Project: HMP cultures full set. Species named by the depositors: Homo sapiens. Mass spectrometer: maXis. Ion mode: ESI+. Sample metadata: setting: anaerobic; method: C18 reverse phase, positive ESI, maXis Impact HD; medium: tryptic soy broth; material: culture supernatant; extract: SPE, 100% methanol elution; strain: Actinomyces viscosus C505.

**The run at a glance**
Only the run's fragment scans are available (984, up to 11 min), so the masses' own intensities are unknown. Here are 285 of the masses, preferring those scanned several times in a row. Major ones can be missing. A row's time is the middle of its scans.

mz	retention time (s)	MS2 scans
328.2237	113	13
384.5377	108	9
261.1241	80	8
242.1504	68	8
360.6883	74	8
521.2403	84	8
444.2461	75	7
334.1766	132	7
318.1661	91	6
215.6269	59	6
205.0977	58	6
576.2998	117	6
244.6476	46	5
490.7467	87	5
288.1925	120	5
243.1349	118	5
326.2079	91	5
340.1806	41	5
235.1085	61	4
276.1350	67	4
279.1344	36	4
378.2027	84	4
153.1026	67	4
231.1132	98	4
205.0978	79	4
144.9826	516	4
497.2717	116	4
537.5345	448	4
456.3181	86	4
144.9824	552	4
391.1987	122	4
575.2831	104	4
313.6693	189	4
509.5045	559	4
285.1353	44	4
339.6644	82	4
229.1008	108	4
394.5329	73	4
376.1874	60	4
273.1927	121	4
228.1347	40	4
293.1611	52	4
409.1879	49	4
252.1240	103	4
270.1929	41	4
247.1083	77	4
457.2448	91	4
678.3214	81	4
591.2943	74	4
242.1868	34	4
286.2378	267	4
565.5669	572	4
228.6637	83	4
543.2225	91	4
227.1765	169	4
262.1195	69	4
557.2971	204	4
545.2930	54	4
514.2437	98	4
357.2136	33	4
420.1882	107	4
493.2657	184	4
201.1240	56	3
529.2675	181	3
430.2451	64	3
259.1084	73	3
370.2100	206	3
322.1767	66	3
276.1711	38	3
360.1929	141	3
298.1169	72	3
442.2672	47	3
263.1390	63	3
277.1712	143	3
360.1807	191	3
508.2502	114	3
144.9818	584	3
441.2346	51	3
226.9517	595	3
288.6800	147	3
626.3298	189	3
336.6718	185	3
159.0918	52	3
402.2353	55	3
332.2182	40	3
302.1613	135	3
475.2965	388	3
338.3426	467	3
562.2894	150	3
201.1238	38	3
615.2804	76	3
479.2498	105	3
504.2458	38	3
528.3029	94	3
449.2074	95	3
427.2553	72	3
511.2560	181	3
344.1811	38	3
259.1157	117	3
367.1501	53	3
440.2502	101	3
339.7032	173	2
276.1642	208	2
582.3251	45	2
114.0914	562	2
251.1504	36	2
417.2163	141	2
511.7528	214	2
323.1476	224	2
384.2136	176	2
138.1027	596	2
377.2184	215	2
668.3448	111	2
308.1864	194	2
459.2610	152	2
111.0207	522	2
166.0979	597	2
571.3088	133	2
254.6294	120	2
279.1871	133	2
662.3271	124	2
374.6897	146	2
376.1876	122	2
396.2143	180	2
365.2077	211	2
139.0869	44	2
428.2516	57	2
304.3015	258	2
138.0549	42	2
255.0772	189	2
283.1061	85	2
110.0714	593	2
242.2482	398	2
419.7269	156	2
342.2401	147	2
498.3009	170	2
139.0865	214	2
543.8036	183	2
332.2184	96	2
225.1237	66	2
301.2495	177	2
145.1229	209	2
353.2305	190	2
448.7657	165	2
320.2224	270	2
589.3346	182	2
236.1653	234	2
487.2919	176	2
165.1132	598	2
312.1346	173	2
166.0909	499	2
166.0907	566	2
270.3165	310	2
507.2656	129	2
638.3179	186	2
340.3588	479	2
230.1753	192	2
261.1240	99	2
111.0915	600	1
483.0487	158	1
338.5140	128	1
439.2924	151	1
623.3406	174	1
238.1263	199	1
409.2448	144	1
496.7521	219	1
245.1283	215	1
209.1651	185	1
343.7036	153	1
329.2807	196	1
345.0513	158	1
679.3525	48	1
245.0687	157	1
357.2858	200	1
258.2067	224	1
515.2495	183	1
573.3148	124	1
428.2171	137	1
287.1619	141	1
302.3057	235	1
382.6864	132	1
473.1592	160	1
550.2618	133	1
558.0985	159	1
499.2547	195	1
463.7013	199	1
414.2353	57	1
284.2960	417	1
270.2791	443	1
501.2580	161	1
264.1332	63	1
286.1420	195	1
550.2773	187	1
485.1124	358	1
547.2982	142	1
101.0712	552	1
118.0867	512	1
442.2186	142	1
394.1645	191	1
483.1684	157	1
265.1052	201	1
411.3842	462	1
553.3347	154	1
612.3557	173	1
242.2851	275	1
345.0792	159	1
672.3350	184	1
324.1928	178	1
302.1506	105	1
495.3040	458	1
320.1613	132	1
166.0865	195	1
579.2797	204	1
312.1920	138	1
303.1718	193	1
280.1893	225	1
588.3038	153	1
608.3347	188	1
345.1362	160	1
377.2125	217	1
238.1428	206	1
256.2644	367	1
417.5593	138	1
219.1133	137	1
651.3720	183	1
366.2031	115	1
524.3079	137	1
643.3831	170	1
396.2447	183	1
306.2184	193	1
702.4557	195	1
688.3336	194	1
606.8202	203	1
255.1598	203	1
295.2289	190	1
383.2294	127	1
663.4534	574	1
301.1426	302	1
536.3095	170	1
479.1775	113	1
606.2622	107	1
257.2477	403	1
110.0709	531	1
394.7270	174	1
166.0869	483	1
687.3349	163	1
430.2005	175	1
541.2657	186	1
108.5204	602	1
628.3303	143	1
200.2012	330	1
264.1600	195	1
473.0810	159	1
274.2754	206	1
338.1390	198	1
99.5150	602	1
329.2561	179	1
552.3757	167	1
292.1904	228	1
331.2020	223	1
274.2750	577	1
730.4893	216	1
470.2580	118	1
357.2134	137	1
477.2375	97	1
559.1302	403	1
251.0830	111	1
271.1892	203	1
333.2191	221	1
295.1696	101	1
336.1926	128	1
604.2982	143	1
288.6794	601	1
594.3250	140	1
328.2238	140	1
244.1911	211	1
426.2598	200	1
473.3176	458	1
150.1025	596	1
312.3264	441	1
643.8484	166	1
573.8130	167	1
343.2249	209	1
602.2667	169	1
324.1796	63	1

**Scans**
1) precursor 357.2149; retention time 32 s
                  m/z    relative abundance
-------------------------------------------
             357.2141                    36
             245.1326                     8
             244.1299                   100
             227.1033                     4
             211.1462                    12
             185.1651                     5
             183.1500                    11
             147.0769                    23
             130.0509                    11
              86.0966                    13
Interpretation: Tentatively Ile-Pro-Gln, CCC(C)C(N)C(=O)N1CCCC1C(=O)NC(CCC(N)=O)C(=O)O or a related isomer (C16H28N4O5, [M+H]+). (p = 0.52).
Peak formulas, by exact mass: 357.2141 C16H29N4O5+ precursor; 244.1299 C10H18N3O4+ (loss of C6H11NO); 185.1651 C10H21N2O+ (loss of C6H8N2O4); 183.1500 C10H19N2O+ (loss of C6H10N2O4); 147.0769 C5H11N2O3+; 130.0509 C5H8NO3+; 86.0966 C5H12N+
Possible structures for C16H28N4O5 [M+H]+ (probability): Ile-Pro-Gln, CCC(C)C(N)C(=O)N1CCCC1C(=O)NC(CCC(N)=O)C(=O)O (26%); Leu-Pro-Gln, CC(C)CC(N)C(=O)N1CCCC1C(=O)NC(CCC(N)=O)C(=O)O (15%); none of these (59%)

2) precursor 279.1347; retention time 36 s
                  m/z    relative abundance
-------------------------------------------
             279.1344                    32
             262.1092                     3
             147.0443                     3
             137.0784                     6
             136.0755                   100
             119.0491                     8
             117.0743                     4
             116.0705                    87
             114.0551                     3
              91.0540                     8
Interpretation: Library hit: tyrosyl-proline; C14H18N2O4; [M+H]+; NC(Cc1ccc(O)cc1)C(=O)N1CCCC1C(=O)O.
Peak formulas, by exact mass: 279.1344 C14H19N2O4+ precursor; 262.1092 C14H16NO4+ (loss of NH3); 147.0443 C9H7O2+ (loss of C5H12N2O2); 136.0755 C8H10NO+ tyrosine immonium; 119.0491 C8H7O+ (loss of C6H12N2O3); 116.0705 C5H10NO2+ (piece *N1CCCC1C(=O)O); 114.0551 C5H8NO2+ (piece *N1CCCC1C(=O)O); 91.0540 C7H7+ benzyl/tropylium

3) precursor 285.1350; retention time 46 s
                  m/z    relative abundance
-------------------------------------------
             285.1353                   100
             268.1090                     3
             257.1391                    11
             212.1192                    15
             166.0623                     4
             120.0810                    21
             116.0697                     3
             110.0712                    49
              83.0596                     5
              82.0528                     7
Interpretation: Tentatively CYCLO(-HIS-PHE), O=C1NC(Cc2cnc[nH]2)C(=O)NC1Cc1ccccc1 or a related isomer (C15H16N4O2, [M+H]+). (p = 0.70). Class: Carboxylic acids and derivatives.
Peak formulas, by exact mass: 285.1353 C15H17N4O2+ precursor; 268.1090 C15H14N3O2+ (loss of NH3); 257.1391 C14H17N4O+ (loss of CO); 212.1192 C13H14N3+ (loss of C2H3NO2); 166.0623 C7H8N3O2+ (loss of C8H9N); 120.0810 C8H10N+ (loss of C7H7N3O2); 110.0712 C5H8N3+ (loss of C10H9NO2); 83.0596 C4H7N2+

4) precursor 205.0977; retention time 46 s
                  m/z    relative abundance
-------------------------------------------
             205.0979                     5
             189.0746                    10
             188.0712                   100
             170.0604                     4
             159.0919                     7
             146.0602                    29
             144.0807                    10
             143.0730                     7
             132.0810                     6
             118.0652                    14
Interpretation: Putatively Tryptophan (C11H12N2O2, [M+H]+): C(=O)(O)C(N)Cc1c[nH]c2ccccc12 The spectrum does not separate it from O=C(O)CNCc1c[nH]c2ccccc12. Class: Indoles and derivatives.
Peak formulas, by exact mass: 205.0979 C11H13N2O2+ precursor; 188.0712 C11H10NO2+ (loss of NH3); 170.0604 C11H8NO+ (loss of H2O + NH3); 159.0919 C10H11N2+ (loss of CH2O2); 146.0602 C9H8NO+ (loss of C2H5NO); 144.0807 C10H10N+ (loss of CH3NO2); 132.0810 C9H10N+ (loss of C2H3NO2); 118.0652 C8H8N+ (loss of C3H5NO2)

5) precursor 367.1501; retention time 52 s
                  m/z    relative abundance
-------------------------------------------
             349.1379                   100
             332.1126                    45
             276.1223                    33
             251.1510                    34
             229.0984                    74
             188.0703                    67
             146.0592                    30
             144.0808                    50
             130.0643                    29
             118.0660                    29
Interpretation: [M+H]+ of C17H22N2O7; probably 1-beta-D-Glucopyranosyl-L-tryptophan, NC(Cc1cn(C2OC(CO)C(O)C(O)C2O)c2ccccc12)C(=O)O or a near isomer. (p = 0.75).
Peak formulas, by exact mass: 349.1379 C17H21N2O6+ (loss of H2O); 332.1126 C17H18NO6+ (loss of H2O + NH3); 276.1223 C15H18NO4+ (loss of C2H5NO3); 229.0984 C13H13N2O2+ (loss of C4H10O5); 188.0703 C11H10NO2+ (loss of C6H13NO5); 146.0592 C9H8NO+; 144.0808 C10H10N+; 130.0643 C9H8N+; 118.0660 C8H8N+
Possible structures for C17H22N2O7 [M+H]+ (probability): 1-beta-D-Glucopyranosyl-L-tryptophan, NC(Cc1cn(C2OC(CO)C(O)C(O)C2O)c2ccccc12)C(=O)O (19%); Tryptophan 2-C-mannoside, NC(Cc1c(C2OC(CO)C(O)C(O)C2O)[nH]c2ccccc12)C(=O)O (11%); none of these (70%)

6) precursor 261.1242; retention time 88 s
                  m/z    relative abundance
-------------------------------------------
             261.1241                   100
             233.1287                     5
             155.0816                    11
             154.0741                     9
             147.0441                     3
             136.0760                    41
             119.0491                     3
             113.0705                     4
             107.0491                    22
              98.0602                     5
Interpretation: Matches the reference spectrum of cyclo(tyrosyl-prolyl). Formula C14H16N2O3, ion [M+H]+, structure O=C1C(Cc2ccc(O)cc2)N=C(O)C2CCCN12.
Peak formulas, by exact mass: 261.1241 C14H17N2O3+ precursor; 233.1287 C13H17N2O2+ (loss of CO); 155.0816 C7H11N2O2+ (piece *C1N=C(O)C2CCCN2C1=O); 154.0741 C7H10N2O2+•; 147.0441 C9H7O2+ (loss of C5H10N2O); 136.0760 C8H10NO+ tyrosine immonium; 119.0491 C8H7O+ (loss of C6H10N2O2); 113.0705 C5H9N2O+ (loss of C9H8O2); 107.0491 C7H7O+ hydroxybenzyl; 98.0602 C5H8NO+ (loss of C9H9NO2)

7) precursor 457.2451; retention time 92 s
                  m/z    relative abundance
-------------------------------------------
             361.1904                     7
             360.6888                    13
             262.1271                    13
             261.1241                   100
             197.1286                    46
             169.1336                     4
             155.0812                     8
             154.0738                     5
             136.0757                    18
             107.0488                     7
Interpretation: Tentatively Mabetailiamide, CC(C)C1NC(=O)C2CCCN2C(=O)C(Cc2ccc(O)cc2)NC(=O)C2CCCN2C1=O or a related isomer (C24H32N4O5, [M+H]+). (p = 0.58). Class: Carboxylic acids and derivatives.
Peak formulas, by exact mass: 361.1904 C23H25N2O2+; 261.1241 C14H17N2O3+ (loss of C10H16N2O2); 197.1286 C10H17N2O2+; 169.1336 C9H17N2O+; 155.0812 C7H11N2O2+; 136.0757 C8H10NO+; 107.0488 C7H7O+

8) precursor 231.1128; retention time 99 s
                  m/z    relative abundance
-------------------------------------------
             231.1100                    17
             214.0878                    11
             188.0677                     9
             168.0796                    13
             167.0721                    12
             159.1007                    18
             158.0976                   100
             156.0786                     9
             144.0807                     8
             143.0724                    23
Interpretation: Level 3: C13H14N2O2 | [M+H]+ | Tetrahydroharman-3-carboxylic acid or isomer | CC1NC(C(=O)O)Cc2c1[nH]c1ccccc21. (Alkaloids and derivatives / Harmala alkaloids).
Peak formulas, by exact mass: 214.0878 C13H12NO2+ (loss of NH3); 168.0796 C12H10N+ (loss of CH5NO2); 167.0721 C12H9N+•; 158.0976 C11H12N+ (loss of C2H3NO2); 144.0807 C10H10N+ (loss of C3H5NO2); 143.0724 C10H9N+•

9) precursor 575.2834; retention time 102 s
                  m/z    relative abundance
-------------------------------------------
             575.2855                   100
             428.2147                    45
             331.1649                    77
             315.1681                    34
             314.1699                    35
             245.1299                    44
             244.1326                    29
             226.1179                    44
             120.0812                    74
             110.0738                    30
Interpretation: [M+H]+ of C27H38N6O8; probably NC(=O)CCC(NC(=O)C1CCCN1C(=O)C1CCCN1C(=O)C(N)Cc1ccccc1)C(=O)NC(CO)C(=O)O or a near isomer. This scan alone may not settle the call. (p = 0.73).
Peak formulas, by exact mass: 575.2855 C27H39N6O8+ precursor; 428.2147 C18H30N5O7+ (loss of C9H9NO); 331.1649 C18H23N2O4+; 245.1299 C14H17N2O2+; 244.1326 C15H18NO2+; 226.1179 C10H16N3O3+; 120.0812 C8H10N+

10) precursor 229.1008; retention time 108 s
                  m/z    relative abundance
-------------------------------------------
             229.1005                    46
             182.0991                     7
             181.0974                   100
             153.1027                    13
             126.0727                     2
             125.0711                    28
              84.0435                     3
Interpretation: Tentatively cyclo(methionylpropyl), CSCCC1NC(=O)C2CCCN2C1=O or a related isomer (C10H16N2O2S, [M+H]+). (p = 0.60).
Peak formulas, by exact mass: 229.1005 C10H17N2O2S+ precursor; 181.0974 C9H13N2O2+ (loss of CH4S); 153.1027 C8H13N2O+ (loss of C2H4OS); 125.0711 C6H9N2O+ (loss of C4H8OS)

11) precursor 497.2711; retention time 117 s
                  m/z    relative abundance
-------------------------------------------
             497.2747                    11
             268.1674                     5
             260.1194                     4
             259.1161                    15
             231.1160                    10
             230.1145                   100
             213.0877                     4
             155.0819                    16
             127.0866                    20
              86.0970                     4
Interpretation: Tentatively CCC(C)C(NC(=O)C1CCCN1C(=O)CN)C(=O)N1CCCC1C(=O)NC(CC(N)=O)C(=O)O or a related isomer (C22H36N6O7, [M+H]+). (p = 0.52).
Peak formulas, by exact mass: 497.2747 C22H37N6O7+ precursor; 230.1145 C9H16N3O4+; 155.0819 C7H11N2O2+; 127.0866 C6H11N2O+

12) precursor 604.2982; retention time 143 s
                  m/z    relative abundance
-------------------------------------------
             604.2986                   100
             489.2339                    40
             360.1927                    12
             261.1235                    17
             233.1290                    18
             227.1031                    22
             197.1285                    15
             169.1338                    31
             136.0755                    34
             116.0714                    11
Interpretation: [M+H]+ of C29H41N5O9; probably beta-casochemotide-1, CC(C)C(NC(=O)C1CCCN1C(=O)C(N)Cc1ccc(O)cc1)C(=O)NC(CCC(=O)O)C(=O)N1CCCC1C(=O)O or a near isomer. (p = 0.77). Class: Polypeptides.
Peak formulas, by exact mass: 604.2986 C29H42N5O9+ precursor; 489.2339 C24H33N4O7+ (loss of C5H9NO2); 360.1927 C19H26N3O4+; 261.1235 C14H17N2O3+; 233.1290 C13H17N2O2+; 227.1031 C10H15N2O4+; 197.1285 C10H17N2O2+; 169.1338 C9H17N2O+; 136.0755 C8H10NO+; 116.0714 C5H10NO2+

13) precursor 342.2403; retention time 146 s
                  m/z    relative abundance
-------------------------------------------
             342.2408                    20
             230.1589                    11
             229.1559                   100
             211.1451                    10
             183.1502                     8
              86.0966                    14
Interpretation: C17H31N3O4, seen as [M+H]+. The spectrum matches diprotin A, CCC(C)C(N)C(=O)N1CCCC1C(=O)NC(C(=O)O)C(C)CC (MSI level 2). No standard was run, so an isomer is possible.
Peak formulas, by exact mass: 342.2408 C17H32N3O4+ precursor; 229.1559 C11H21N2O3+ (loss of C6H11NO); 211.1451 C11H19N2O2+ (loss of C6H13NO2); 183.1502 C10H19N2O+ (loss of C7H13NO3); 86.0966 C5H12N+

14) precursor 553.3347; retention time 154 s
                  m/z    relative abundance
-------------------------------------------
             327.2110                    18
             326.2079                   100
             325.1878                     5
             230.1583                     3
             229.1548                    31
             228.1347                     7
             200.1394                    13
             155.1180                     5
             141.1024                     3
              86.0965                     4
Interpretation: Tentatively CCC(C)C(NC(=O)C(N)CC(N)=O)C(=O)N1CCCC1C(=O)N1CCCC1C(=O)NC(CC(C)C)C(=O)O or a related isomer (C26H44N6O7, [M+H]+). (p = 0.52). Class: Polypeptides.
Peak formulas, by exact mass: 326.2079 C16H28N3O4+; 325.1878 C15H25N4O4+; 229.1548 C11H21N2O3+; 228.1347 C10H18N3O3+; 200.1394 C9H18N3O2+; 155.1180 C8H15N2O+; 86.0965 C5H12N+

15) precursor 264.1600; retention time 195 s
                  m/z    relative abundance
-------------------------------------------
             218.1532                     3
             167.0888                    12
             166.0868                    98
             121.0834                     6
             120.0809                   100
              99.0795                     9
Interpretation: Level 2: Phe-C6:0 | C15H21NO3 | [M+H]+ | O=C(CCCCC)NC(Cc1ccccc1)C(=O)O.
Peak formulas, by exact mass: 218.1532 C14H20NO+ (loss of CH2O2); 166.0868 C9H12NO2+ (piece *NC(Cc1ccccc1)C(=O)O); 120.0809 C8H10N+ phenylalanine immonium; 99.0795 C6H11O+ (piece *C(=O)CCCCC)

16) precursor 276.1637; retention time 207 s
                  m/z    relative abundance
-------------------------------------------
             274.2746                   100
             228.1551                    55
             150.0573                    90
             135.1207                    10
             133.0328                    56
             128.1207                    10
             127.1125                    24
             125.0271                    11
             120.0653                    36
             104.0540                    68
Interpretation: Likely Met-C8:0, CCCCCCCC(=O)NC(CCSC)C(=O)O (C13H25NO3S, [M+H]+). (p = 0.73). Class: Carboxylic acids and derivatives.
Peak formulas, by exact mass: 150.0573 C5H12NO2S+ (piece *NC(CCSC)C(=O)O); 133.0328 C5H9O2S+ (piece *C(CCSC)C(=O)O); 127.1125 C8H15O+ (piece *C(=O)CCCCCCC); 125.0271 C3H9O3S+ (loss of C10H17N); 120.0653 C4H10NO3+ (loss of C9H16S); 104.0540 C4H10NS+ (loss of C9H16O3)
Possible structures for C13H25NO3S [M+H]+ (probability): Met-C8:0, CCCCCCCC(=O)NC(CCSC)C(=O)O (73%); none of these (27%)

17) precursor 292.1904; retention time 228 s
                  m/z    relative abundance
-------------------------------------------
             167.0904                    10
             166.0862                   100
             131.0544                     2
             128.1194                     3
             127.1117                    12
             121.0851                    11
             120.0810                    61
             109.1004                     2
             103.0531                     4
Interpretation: C17H25NO3, [M+H]+: Phe-C8:0 or an isomer (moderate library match). CCCCCCCC(=O)NC(Cc1ccccc1)C(=O)O.
Peak formulas, by exact mass: 166.0862 C9H12NO2+ (loss of C8H14O); 127.1117 C8H15O+ (loss of C9H11NO2); 120.0810 C8H10N+ (loss of C9H16O3); 109.1004 C8H13+ (loss of C9H13NO3); 103.0531 C8H7+ (loss of C9H19NO3)

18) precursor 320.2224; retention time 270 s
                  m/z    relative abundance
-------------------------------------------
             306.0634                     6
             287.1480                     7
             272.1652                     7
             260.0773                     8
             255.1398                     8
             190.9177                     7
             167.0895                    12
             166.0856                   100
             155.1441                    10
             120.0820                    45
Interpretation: [M+H]+ of C19H29NO3; probably Phe-C10:0, CCCCCCCCCC(=O)NC(Cc1ccccc1)C(=O)O or a near isomer. (p = 0.73). Class: Carboxylic acids and derivatives. This scan alone may not settle the call.
Peak formulas, by exact mass: 272.1652 C17H22NO2+; 166.0856 C9H12NO2+ (loss of C10H18O); 155.1441 C10H19O+ (loss of C9H11NO2); 120.0820 C8H10N+
Possible structures for C19H29NO3 [M+H]+ (probability): Phe-C10:0, CCCCCCCCCC(=O)NC(Cc1ccccc1)C(=O)O (35%); none of these (65%)

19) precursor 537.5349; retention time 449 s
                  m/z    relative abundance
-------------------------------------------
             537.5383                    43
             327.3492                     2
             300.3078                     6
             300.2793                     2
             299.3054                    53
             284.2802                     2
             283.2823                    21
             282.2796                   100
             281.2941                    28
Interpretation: Tentatively N-[2-(hexadecanoylamino)ethyl]hexadecanamide, CCCCCCCCCCCCCCCC(=O)NCCNC(=O)CCCCCCCCCCCCCCC or a related isomer (C34H68N2O2, [M+H]+). (p = 0.67). Class: Fatty Acyls.
Peak formulas, by exact mass: 537.5383 C34H69N2O2+ precursor; 299.3054 C18H39N2O+; 282.2796 C18H36NO+; 281.2941 C18H37N2+

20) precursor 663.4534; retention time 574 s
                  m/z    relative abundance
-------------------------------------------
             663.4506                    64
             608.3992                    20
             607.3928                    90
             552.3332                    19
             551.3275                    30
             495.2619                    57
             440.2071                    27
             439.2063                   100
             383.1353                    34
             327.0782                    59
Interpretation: C42H63O4P, [M+H]+: Tris(2,4-di-tert-butylphenyl)phosphate or an isomer (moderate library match). c1cc(OP(=O)(Oc2ccc(C(C)(C)C)cc2C(C)(C)C)Oc2ccc(C(C)(C)C)cc2C(C)(C)C)c(C(C)(C)C)cc1C(C)(C)C. (Organic phosphoric acids and derivatives).
Peak formulas, by exact mass: 663.4506 C42H64O4P+ precursor; 607.3928 C38H56O4P+ (loss of C4H8); 552.3332 C34H49O4P+•; 551.3275 C34H48O4P+ (loss of C8H16); 439.2063 C26H32O4P+

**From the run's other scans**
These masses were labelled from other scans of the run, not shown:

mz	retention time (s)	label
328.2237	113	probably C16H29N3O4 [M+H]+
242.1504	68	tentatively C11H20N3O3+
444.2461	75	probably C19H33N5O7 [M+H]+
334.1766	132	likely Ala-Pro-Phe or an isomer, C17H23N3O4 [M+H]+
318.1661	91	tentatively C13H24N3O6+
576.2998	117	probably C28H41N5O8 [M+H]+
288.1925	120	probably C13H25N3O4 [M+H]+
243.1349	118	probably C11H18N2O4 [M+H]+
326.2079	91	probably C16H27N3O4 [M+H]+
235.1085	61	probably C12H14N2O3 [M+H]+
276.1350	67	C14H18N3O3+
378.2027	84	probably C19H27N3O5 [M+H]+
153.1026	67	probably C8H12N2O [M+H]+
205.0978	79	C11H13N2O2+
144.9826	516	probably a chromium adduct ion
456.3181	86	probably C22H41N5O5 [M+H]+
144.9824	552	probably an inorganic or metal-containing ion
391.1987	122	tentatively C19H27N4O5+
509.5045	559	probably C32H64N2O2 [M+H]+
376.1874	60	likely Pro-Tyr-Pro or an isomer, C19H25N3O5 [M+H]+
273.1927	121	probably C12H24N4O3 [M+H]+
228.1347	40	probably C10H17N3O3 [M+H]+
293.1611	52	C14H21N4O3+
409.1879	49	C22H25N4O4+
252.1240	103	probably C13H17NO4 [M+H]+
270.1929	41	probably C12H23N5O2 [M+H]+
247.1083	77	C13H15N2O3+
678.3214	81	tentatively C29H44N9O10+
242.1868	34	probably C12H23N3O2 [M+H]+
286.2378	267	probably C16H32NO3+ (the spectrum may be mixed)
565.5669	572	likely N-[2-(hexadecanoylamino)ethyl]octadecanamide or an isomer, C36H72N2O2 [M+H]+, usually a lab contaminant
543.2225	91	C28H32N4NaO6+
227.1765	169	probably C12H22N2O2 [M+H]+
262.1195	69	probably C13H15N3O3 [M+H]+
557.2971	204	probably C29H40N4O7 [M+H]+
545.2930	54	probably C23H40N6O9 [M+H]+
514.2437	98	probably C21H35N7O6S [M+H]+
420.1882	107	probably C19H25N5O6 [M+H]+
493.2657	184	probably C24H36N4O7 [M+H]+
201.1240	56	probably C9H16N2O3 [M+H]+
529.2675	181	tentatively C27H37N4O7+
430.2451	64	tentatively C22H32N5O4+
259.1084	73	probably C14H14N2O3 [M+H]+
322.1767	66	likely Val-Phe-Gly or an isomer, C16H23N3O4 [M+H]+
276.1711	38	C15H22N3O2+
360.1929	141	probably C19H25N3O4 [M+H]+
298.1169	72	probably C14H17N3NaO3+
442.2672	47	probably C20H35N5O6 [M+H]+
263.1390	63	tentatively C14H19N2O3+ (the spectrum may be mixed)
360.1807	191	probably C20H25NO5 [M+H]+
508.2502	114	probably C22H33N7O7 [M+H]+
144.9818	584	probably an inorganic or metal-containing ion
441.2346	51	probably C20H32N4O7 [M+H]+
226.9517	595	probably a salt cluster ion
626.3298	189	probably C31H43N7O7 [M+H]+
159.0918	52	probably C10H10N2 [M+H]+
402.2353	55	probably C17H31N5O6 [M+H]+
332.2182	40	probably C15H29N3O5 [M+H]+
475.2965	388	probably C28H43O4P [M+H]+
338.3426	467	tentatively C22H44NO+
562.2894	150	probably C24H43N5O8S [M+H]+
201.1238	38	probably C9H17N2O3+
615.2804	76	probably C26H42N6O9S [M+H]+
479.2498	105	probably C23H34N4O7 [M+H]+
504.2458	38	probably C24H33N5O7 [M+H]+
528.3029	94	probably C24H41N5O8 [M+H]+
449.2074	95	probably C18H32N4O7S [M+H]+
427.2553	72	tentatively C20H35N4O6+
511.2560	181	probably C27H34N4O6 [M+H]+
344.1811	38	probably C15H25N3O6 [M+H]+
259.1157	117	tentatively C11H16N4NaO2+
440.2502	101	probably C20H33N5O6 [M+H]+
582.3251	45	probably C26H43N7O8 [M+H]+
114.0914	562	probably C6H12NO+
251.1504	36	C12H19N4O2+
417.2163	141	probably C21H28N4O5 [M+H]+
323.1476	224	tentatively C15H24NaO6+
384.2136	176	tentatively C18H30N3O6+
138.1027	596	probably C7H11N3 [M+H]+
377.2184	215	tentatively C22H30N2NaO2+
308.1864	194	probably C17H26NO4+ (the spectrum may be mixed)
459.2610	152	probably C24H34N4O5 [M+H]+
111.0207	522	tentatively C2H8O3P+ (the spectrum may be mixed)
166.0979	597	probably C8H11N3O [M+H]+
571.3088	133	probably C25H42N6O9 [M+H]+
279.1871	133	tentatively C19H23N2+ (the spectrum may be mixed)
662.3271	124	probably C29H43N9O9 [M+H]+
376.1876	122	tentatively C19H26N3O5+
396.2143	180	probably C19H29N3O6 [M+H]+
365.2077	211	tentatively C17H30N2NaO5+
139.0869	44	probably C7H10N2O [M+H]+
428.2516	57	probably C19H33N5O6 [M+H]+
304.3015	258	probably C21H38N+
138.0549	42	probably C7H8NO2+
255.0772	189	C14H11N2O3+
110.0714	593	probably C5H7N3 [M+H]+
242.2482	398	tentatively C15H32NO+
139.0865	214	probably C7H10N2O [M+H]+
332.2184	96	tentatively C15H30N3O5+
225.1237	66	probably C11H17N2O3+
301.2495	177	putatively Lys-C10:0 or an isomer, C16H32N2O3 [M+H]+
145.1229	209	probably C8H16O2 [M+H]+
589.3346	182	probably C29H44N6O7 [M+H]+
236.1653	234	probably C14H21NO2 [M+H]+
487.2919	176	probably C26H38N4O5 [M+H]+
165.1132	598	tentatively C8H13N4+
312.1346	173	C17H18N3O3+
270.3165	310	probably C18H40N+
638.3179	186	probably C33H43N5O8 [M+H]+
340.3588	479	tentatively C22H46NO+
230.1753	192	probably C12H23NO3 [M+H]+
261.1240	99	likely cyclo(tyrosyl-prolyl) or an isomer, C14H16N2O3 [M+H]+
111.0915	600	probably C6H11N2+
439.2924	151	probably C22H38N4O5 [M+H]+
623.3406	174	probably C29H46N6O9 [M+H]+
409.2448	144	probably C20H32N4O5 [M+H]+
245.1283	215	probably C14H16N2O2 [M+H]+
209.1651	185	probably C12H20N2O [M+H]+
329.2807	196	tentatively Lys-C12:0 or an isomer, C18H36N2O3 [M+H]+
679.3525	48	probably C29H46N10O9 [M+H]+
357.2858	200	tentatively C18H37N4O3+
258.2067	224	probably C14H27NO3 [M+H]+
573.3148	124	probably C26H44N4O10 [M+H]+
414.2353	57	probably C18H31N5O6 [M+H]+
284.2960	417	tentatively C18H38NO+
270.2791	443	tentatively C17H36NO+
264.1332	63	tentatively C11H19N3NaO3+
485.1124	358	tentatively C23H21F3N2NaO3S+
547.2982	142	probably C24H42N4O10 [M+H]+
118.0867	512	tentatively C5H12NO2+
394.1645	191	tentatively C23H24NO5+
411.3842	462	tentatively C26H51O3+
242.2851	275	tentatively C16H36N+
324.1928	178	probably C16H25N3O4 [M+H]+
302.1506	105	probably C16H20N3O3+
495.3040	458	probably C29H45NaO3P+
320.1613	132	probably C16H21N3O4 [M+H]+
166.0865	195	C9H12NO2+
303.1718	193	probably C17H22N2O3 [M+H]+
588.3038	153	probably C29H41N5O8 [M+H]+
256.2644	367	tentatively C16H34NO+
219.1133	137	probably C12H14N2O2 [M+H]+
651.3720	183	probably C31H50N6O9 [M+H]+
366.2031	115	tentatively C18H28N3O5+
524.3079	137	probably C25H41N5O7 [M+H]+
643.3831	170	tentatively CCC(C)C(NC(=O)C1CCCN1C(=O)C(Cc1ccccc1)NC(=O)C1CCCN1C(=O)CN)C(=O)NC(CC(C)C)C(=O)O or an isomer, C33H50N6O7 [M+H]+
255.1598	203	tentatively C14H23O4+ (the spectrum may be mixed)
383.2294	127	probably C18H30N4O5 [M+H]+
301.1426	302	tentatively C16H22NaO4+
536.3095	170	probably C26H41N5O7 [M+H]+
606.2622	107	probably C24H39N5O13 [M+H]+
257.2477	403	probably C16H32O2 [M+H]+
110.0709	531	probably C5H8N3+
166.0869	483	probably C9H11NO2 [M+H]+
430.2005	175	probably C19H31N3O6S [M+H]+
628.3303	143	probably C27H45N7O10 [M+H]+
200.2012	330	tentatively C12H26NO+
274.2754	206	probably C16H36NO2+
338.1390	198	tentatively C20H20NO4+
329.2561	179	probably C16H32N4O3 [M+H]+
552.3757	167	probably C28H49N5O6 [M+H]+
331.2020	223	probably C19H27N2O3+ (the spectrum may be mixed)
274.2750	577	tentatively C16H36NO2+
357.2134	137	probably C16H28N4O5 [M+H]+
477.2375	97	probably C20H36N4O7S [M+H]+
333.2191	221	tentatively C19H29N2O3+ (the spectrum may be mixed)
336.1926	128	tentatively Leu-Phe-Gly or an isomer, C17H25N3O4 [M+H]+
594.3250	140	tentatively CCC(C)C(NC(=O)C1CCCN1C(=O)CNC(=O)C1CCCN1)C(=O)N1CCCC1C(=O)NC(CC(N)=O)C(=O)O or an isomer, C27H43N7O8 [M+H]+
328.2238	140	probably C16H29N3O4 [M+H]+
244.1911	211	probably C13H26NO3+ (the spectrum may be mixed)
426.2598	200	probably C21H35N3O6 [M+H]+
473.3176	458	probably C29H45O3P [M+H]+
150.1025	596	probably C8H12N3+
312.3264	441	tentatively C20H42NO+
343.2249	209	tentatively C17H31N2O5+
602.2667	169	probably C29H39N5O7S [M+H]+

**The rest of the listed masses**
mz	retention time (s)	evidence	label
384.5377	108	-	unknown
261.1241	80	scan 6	putatively cyclo(tyrosyl-prolyl), C14H16N2O3 [M+H]+
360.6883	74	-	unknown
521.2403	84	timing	probably [2M+H]+ of the molecule that gives 261.1241 (putatively cyclo(tyrosyl-prolyl))
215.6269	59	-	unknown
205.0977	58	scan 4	putatively Tryptophan or an isomer, C11H12N2O2 [M+H]+
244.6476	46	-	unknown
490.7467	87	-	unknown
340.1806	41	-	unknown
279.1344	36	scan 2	putatively tyrosyl-proline, C14H18N2O4 [M+H]+
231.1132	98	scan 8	tentatively Tetrahydroharman-3-carboxylic acid or an isomer, C13H14N2O2 [M+H]+
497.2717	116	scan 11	tentatively CCC(C)C(NC(=O)C1CCCN1C(=O)CN)C(=O)N1CCCC1C(=O)NC(CC(N)=O)C(=O)O or an isomer, C22H36N6O7 [M+H]+
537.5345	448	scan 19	tentatively N-[2-(hexadecanoylamino)ethyl]hexadecanamide or an isomer, C34H68N2O2 [M+H]+, usually a lab contaminant
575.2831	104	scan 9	likely NC(=O)CCC(NC(=O)C1CCCN1C(=O)C1CCCN1C(=O)C(N)Cc1ccccc1)C(=O)NC(CO)C(=O)O or an isomer, C27H38N6O8 [M+H]+
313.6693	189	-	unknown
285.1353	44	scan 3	tentatively CYCLO(-HIS-PHE) or an isomer, C15H16N4O2 [M+H]+
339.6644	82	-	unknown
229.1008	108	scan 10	tentatively cyclo(methionylpropyl) or an isomer, C10H16N2O2S [M+H]+
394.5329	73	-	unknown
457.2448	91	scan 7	tentatively Mabetailiamide or an isomer, C24H32N4O5 [M+H]+
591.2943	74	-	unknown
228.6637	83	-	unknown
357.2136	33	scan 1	tentatively Ile-Pro-Gln or an isomer, C16H28N4O5 [M+H]+
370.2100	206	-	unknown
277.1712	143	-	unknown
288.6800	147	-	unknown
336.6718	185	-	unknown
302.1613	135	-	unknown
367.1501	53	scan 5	likely 1-beta-D-Glucopyranosyl-L-tryptophan or an isomer, C17H22N2O7 [M+H]+
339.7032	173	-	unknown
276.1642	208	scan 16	likely Met-C8:0, C13H25NO3S [M+H]+
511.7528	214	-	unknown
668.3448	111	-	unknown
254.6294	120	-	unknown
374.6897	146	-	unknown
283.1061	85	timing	probably [M+Na]+ of the molecule that gives 261.1241 (putatively cyclo(tyrosyl-prolyl))
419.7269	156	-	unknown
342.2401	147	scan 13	putatively diprotin A or an isomer, C17H31N3O4 [M+H]+
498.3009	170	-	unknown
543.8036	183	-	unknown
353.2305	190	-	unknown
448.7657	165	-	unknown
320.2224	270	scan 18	likely Phe-C10:0 or an isomer, C19H29NO3 [M+H]+
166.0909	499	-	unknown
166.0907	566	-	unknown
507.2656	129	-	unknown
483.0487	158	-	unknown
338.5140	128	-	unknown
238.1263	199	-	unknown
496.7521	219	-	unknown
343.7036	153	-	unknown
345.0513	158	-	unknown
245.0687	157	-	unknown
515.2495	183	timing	probably [M+Na]+ of the molecule that gives 493.2657 (C24H36N4O7)
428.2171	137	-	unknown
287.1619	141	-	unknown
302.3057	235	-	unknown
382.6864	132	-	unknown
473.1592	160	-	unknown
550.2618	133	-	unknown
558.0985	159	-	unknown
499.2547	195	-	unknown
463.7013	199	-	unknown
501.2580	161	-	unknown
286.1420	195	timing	probably [M+Na]+ of the molecule that gives 264.1600 (putatively Phe-C6:0)
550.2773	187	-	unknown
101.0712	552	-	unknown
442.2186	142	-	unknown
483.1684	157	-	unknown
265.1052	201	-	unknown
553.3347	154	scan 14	tentatively CCC(C)C(NC(=O)C(N)CC(N)=O)C(=O)N1CCCC1C(=O)N1CCCC1C(=O)NC(CC(C)C)C(=O)O or an isomer, C26H44N6O7 [M+H]+
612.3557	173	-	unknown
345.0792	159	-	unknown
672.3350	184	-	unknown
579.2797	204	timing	probably [M+Na]+ of the molecule that gives 557.2971 (C29H40N4O7)
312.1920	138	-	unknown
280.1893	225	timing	probably [M+Na]+ of the molecule that gives 258.2067 (C14H27NO3)
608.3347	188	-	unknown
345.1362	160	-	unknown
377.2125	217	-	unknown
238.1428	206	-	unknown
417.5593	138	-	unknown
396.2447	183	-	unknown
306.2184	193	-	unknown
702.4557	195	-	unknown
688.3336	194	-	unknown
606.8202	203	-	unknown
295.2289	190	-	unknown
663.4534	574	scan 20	tentatively Tris(2,4-di-tert-butylphenyl)phosphate or an isomer, C42H63O4P [M+H]+, usually a lab contaminant
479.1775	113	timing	probably [2M+Na]+ of the molecule that gives 229.1008 (tentatively cyclo(methionylpropyl) or an isomer)
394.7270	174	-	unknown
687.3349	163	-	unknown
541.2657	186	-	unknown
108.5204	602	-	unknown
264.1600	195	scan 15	putatively Phe-C6:0, C15H21NO3 [M+H]+
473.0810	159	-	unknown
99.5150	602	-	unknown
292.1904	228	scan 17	tentatively Phe-C8:0 or an isomer, C17H25NO3 [M+H]+
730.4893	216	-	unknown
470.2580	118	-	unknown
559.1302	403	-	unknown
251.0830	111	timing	probably [M+Na]+ of the molecule that gives 229.1008 (tentatively cyclo(methionylpropyl) or an isomer)
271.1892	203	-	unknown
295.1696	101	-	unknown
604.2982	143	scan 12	likely beta-casochemotide-1 or an isomer, C29H41N5O9 [M+H]+
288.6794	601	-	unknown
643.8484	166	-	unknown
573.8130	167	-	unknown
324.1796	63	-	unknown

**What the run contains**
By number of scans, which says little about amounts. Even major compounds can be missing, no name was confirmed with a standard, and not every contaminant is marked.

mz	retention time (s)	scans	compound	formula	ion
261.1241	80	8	putatively cyclo(tyrosyl-prolyl)	C14H16N2O3	[M+H]+
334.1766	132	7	likely Ala-Pro-Phe or an isomer	C17H23N3O4	[M+H]+
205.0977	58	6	putatively Tryptophan or an isomer	C11H12N2O2	[M+H]+
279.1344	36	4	putatively tyrosyl-proline	C14H18N2O4	[M+H]+
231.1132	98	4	tentatively Tetrahydroharman-3-carboxylic acid or an isomer	C13H14N2O2	[M+H]+
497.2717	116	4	tentatively CCC(C)C(NC(=O)C1CCCN1C(=O)CN)C(=O)N1CCCC1C(=O)NC(CC(N)=O)C(=O)O or an isomer	C22H36N6O7	[M+H]+
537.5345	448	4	tentatively N-[2-(hexadecanoylamino)ethyl]hexadecanamide or an isomer, usually a lab contaminant	C34H68N2O2	[M+H]+
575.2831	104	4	likely NC(=O)CCC(NC(=O)C1CCCN1C(=O)C1CCCN1C(=O)C(N)Cc1ccccc1)C(=O)NC(CO)C(=O)O or an isomer	C27H38N6O8	[M+H]+
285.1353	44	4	tentatively CYCLO(-HIS-PHE) or an isomer	C15H16N4O2	[M+H]+
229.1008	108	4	tentatively cyclo(methionylpropyl) or an isomer	C10H16N2O2S	[M+H]+
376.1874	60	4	likely Pro-Tyr-Pro or an isomer	C19H25N3O5	[M+H]+
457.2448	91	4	tentatively Mabetailiamide or an isomer	C24H32N4O5	[M+H]+
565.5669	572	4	likely N-[2-(hexadecanoylamino)ethyl]octadecanamide or an isomer, usually a lab contaminant	C36H72N2O2	[M+H]+
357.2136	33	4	tentatively Ile-Pro-Gln or an isomer	C16H28N4O5	[M+H]+
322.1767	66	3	likely Val-Phe-Gly or an isomer	C16H23N3O4	[M+H]+
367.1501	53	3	likely 1-beta-D-Glucopyranosyl-L-tryptophan or an isomer	C17H22N2O7	[M+H]+
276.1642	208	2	likely Met-C8:0	C13H25NO3S	[M+H]+
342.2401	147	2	putatively diprotin A or an isomer	C17H31N3O4	[M+H]+
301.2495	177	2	putatively Lys-C10:0 or an isomer	C16H32N2O3	[M+H]+
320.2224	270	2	likely Phe-C10:0 or an isomer	C19H29NO3	[M+H]+
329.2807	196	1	tentatively Lys-C12:0 or an isomer	C18H36N2O3	[M+H]+
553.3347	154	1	tentatively CCC(C)C(NC(=O)C(N)CC(N)=O)C(=O)N1CCCC1C(=O)N1CCCC1C(=O)NC(CC(C)C)C(=O)O or an isomer	C26H44N6O7	[M+H]+
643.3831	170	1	tentatively CCC(C)C(NC(=O)C1CCCN1C(=O)C(Cc1ccccc1)NC(=O)C1CCCN1C(=O)CN)C(=O)NC(CC(C)C)C(=O)O or an isomer	C33H50N6O7	[M+H]+
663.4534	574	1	tentatively Tris(2,4-di-tert-butylphenyl)phosphate or an isomer, usually a lab contaminant	C42H63O4P	[M+H]+
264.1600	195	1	putatively Phe-C6:0	C15H21NO3	[M+H]+
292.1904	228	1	tentatively Phe-C8:0 or an isomer	C17H25NO3	[M+H]+
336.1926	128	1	tentatively Leu-Phe-Gly or an isomer	C17H25N3O4	[M+H]+
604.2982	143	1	likely beta-casochemotide-1 or an isomer	C29H41N5O9	[M+H]+
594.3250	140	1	tentatively CCC(C)C(NC(=O)C1CCCN1C(=O)CNC(=O)C1CCCN1)C(=O)N1CCCC1C(=O)NC(CC(N)=O)C(=O)O or an isomer	C27H43N7O8	[M+H]+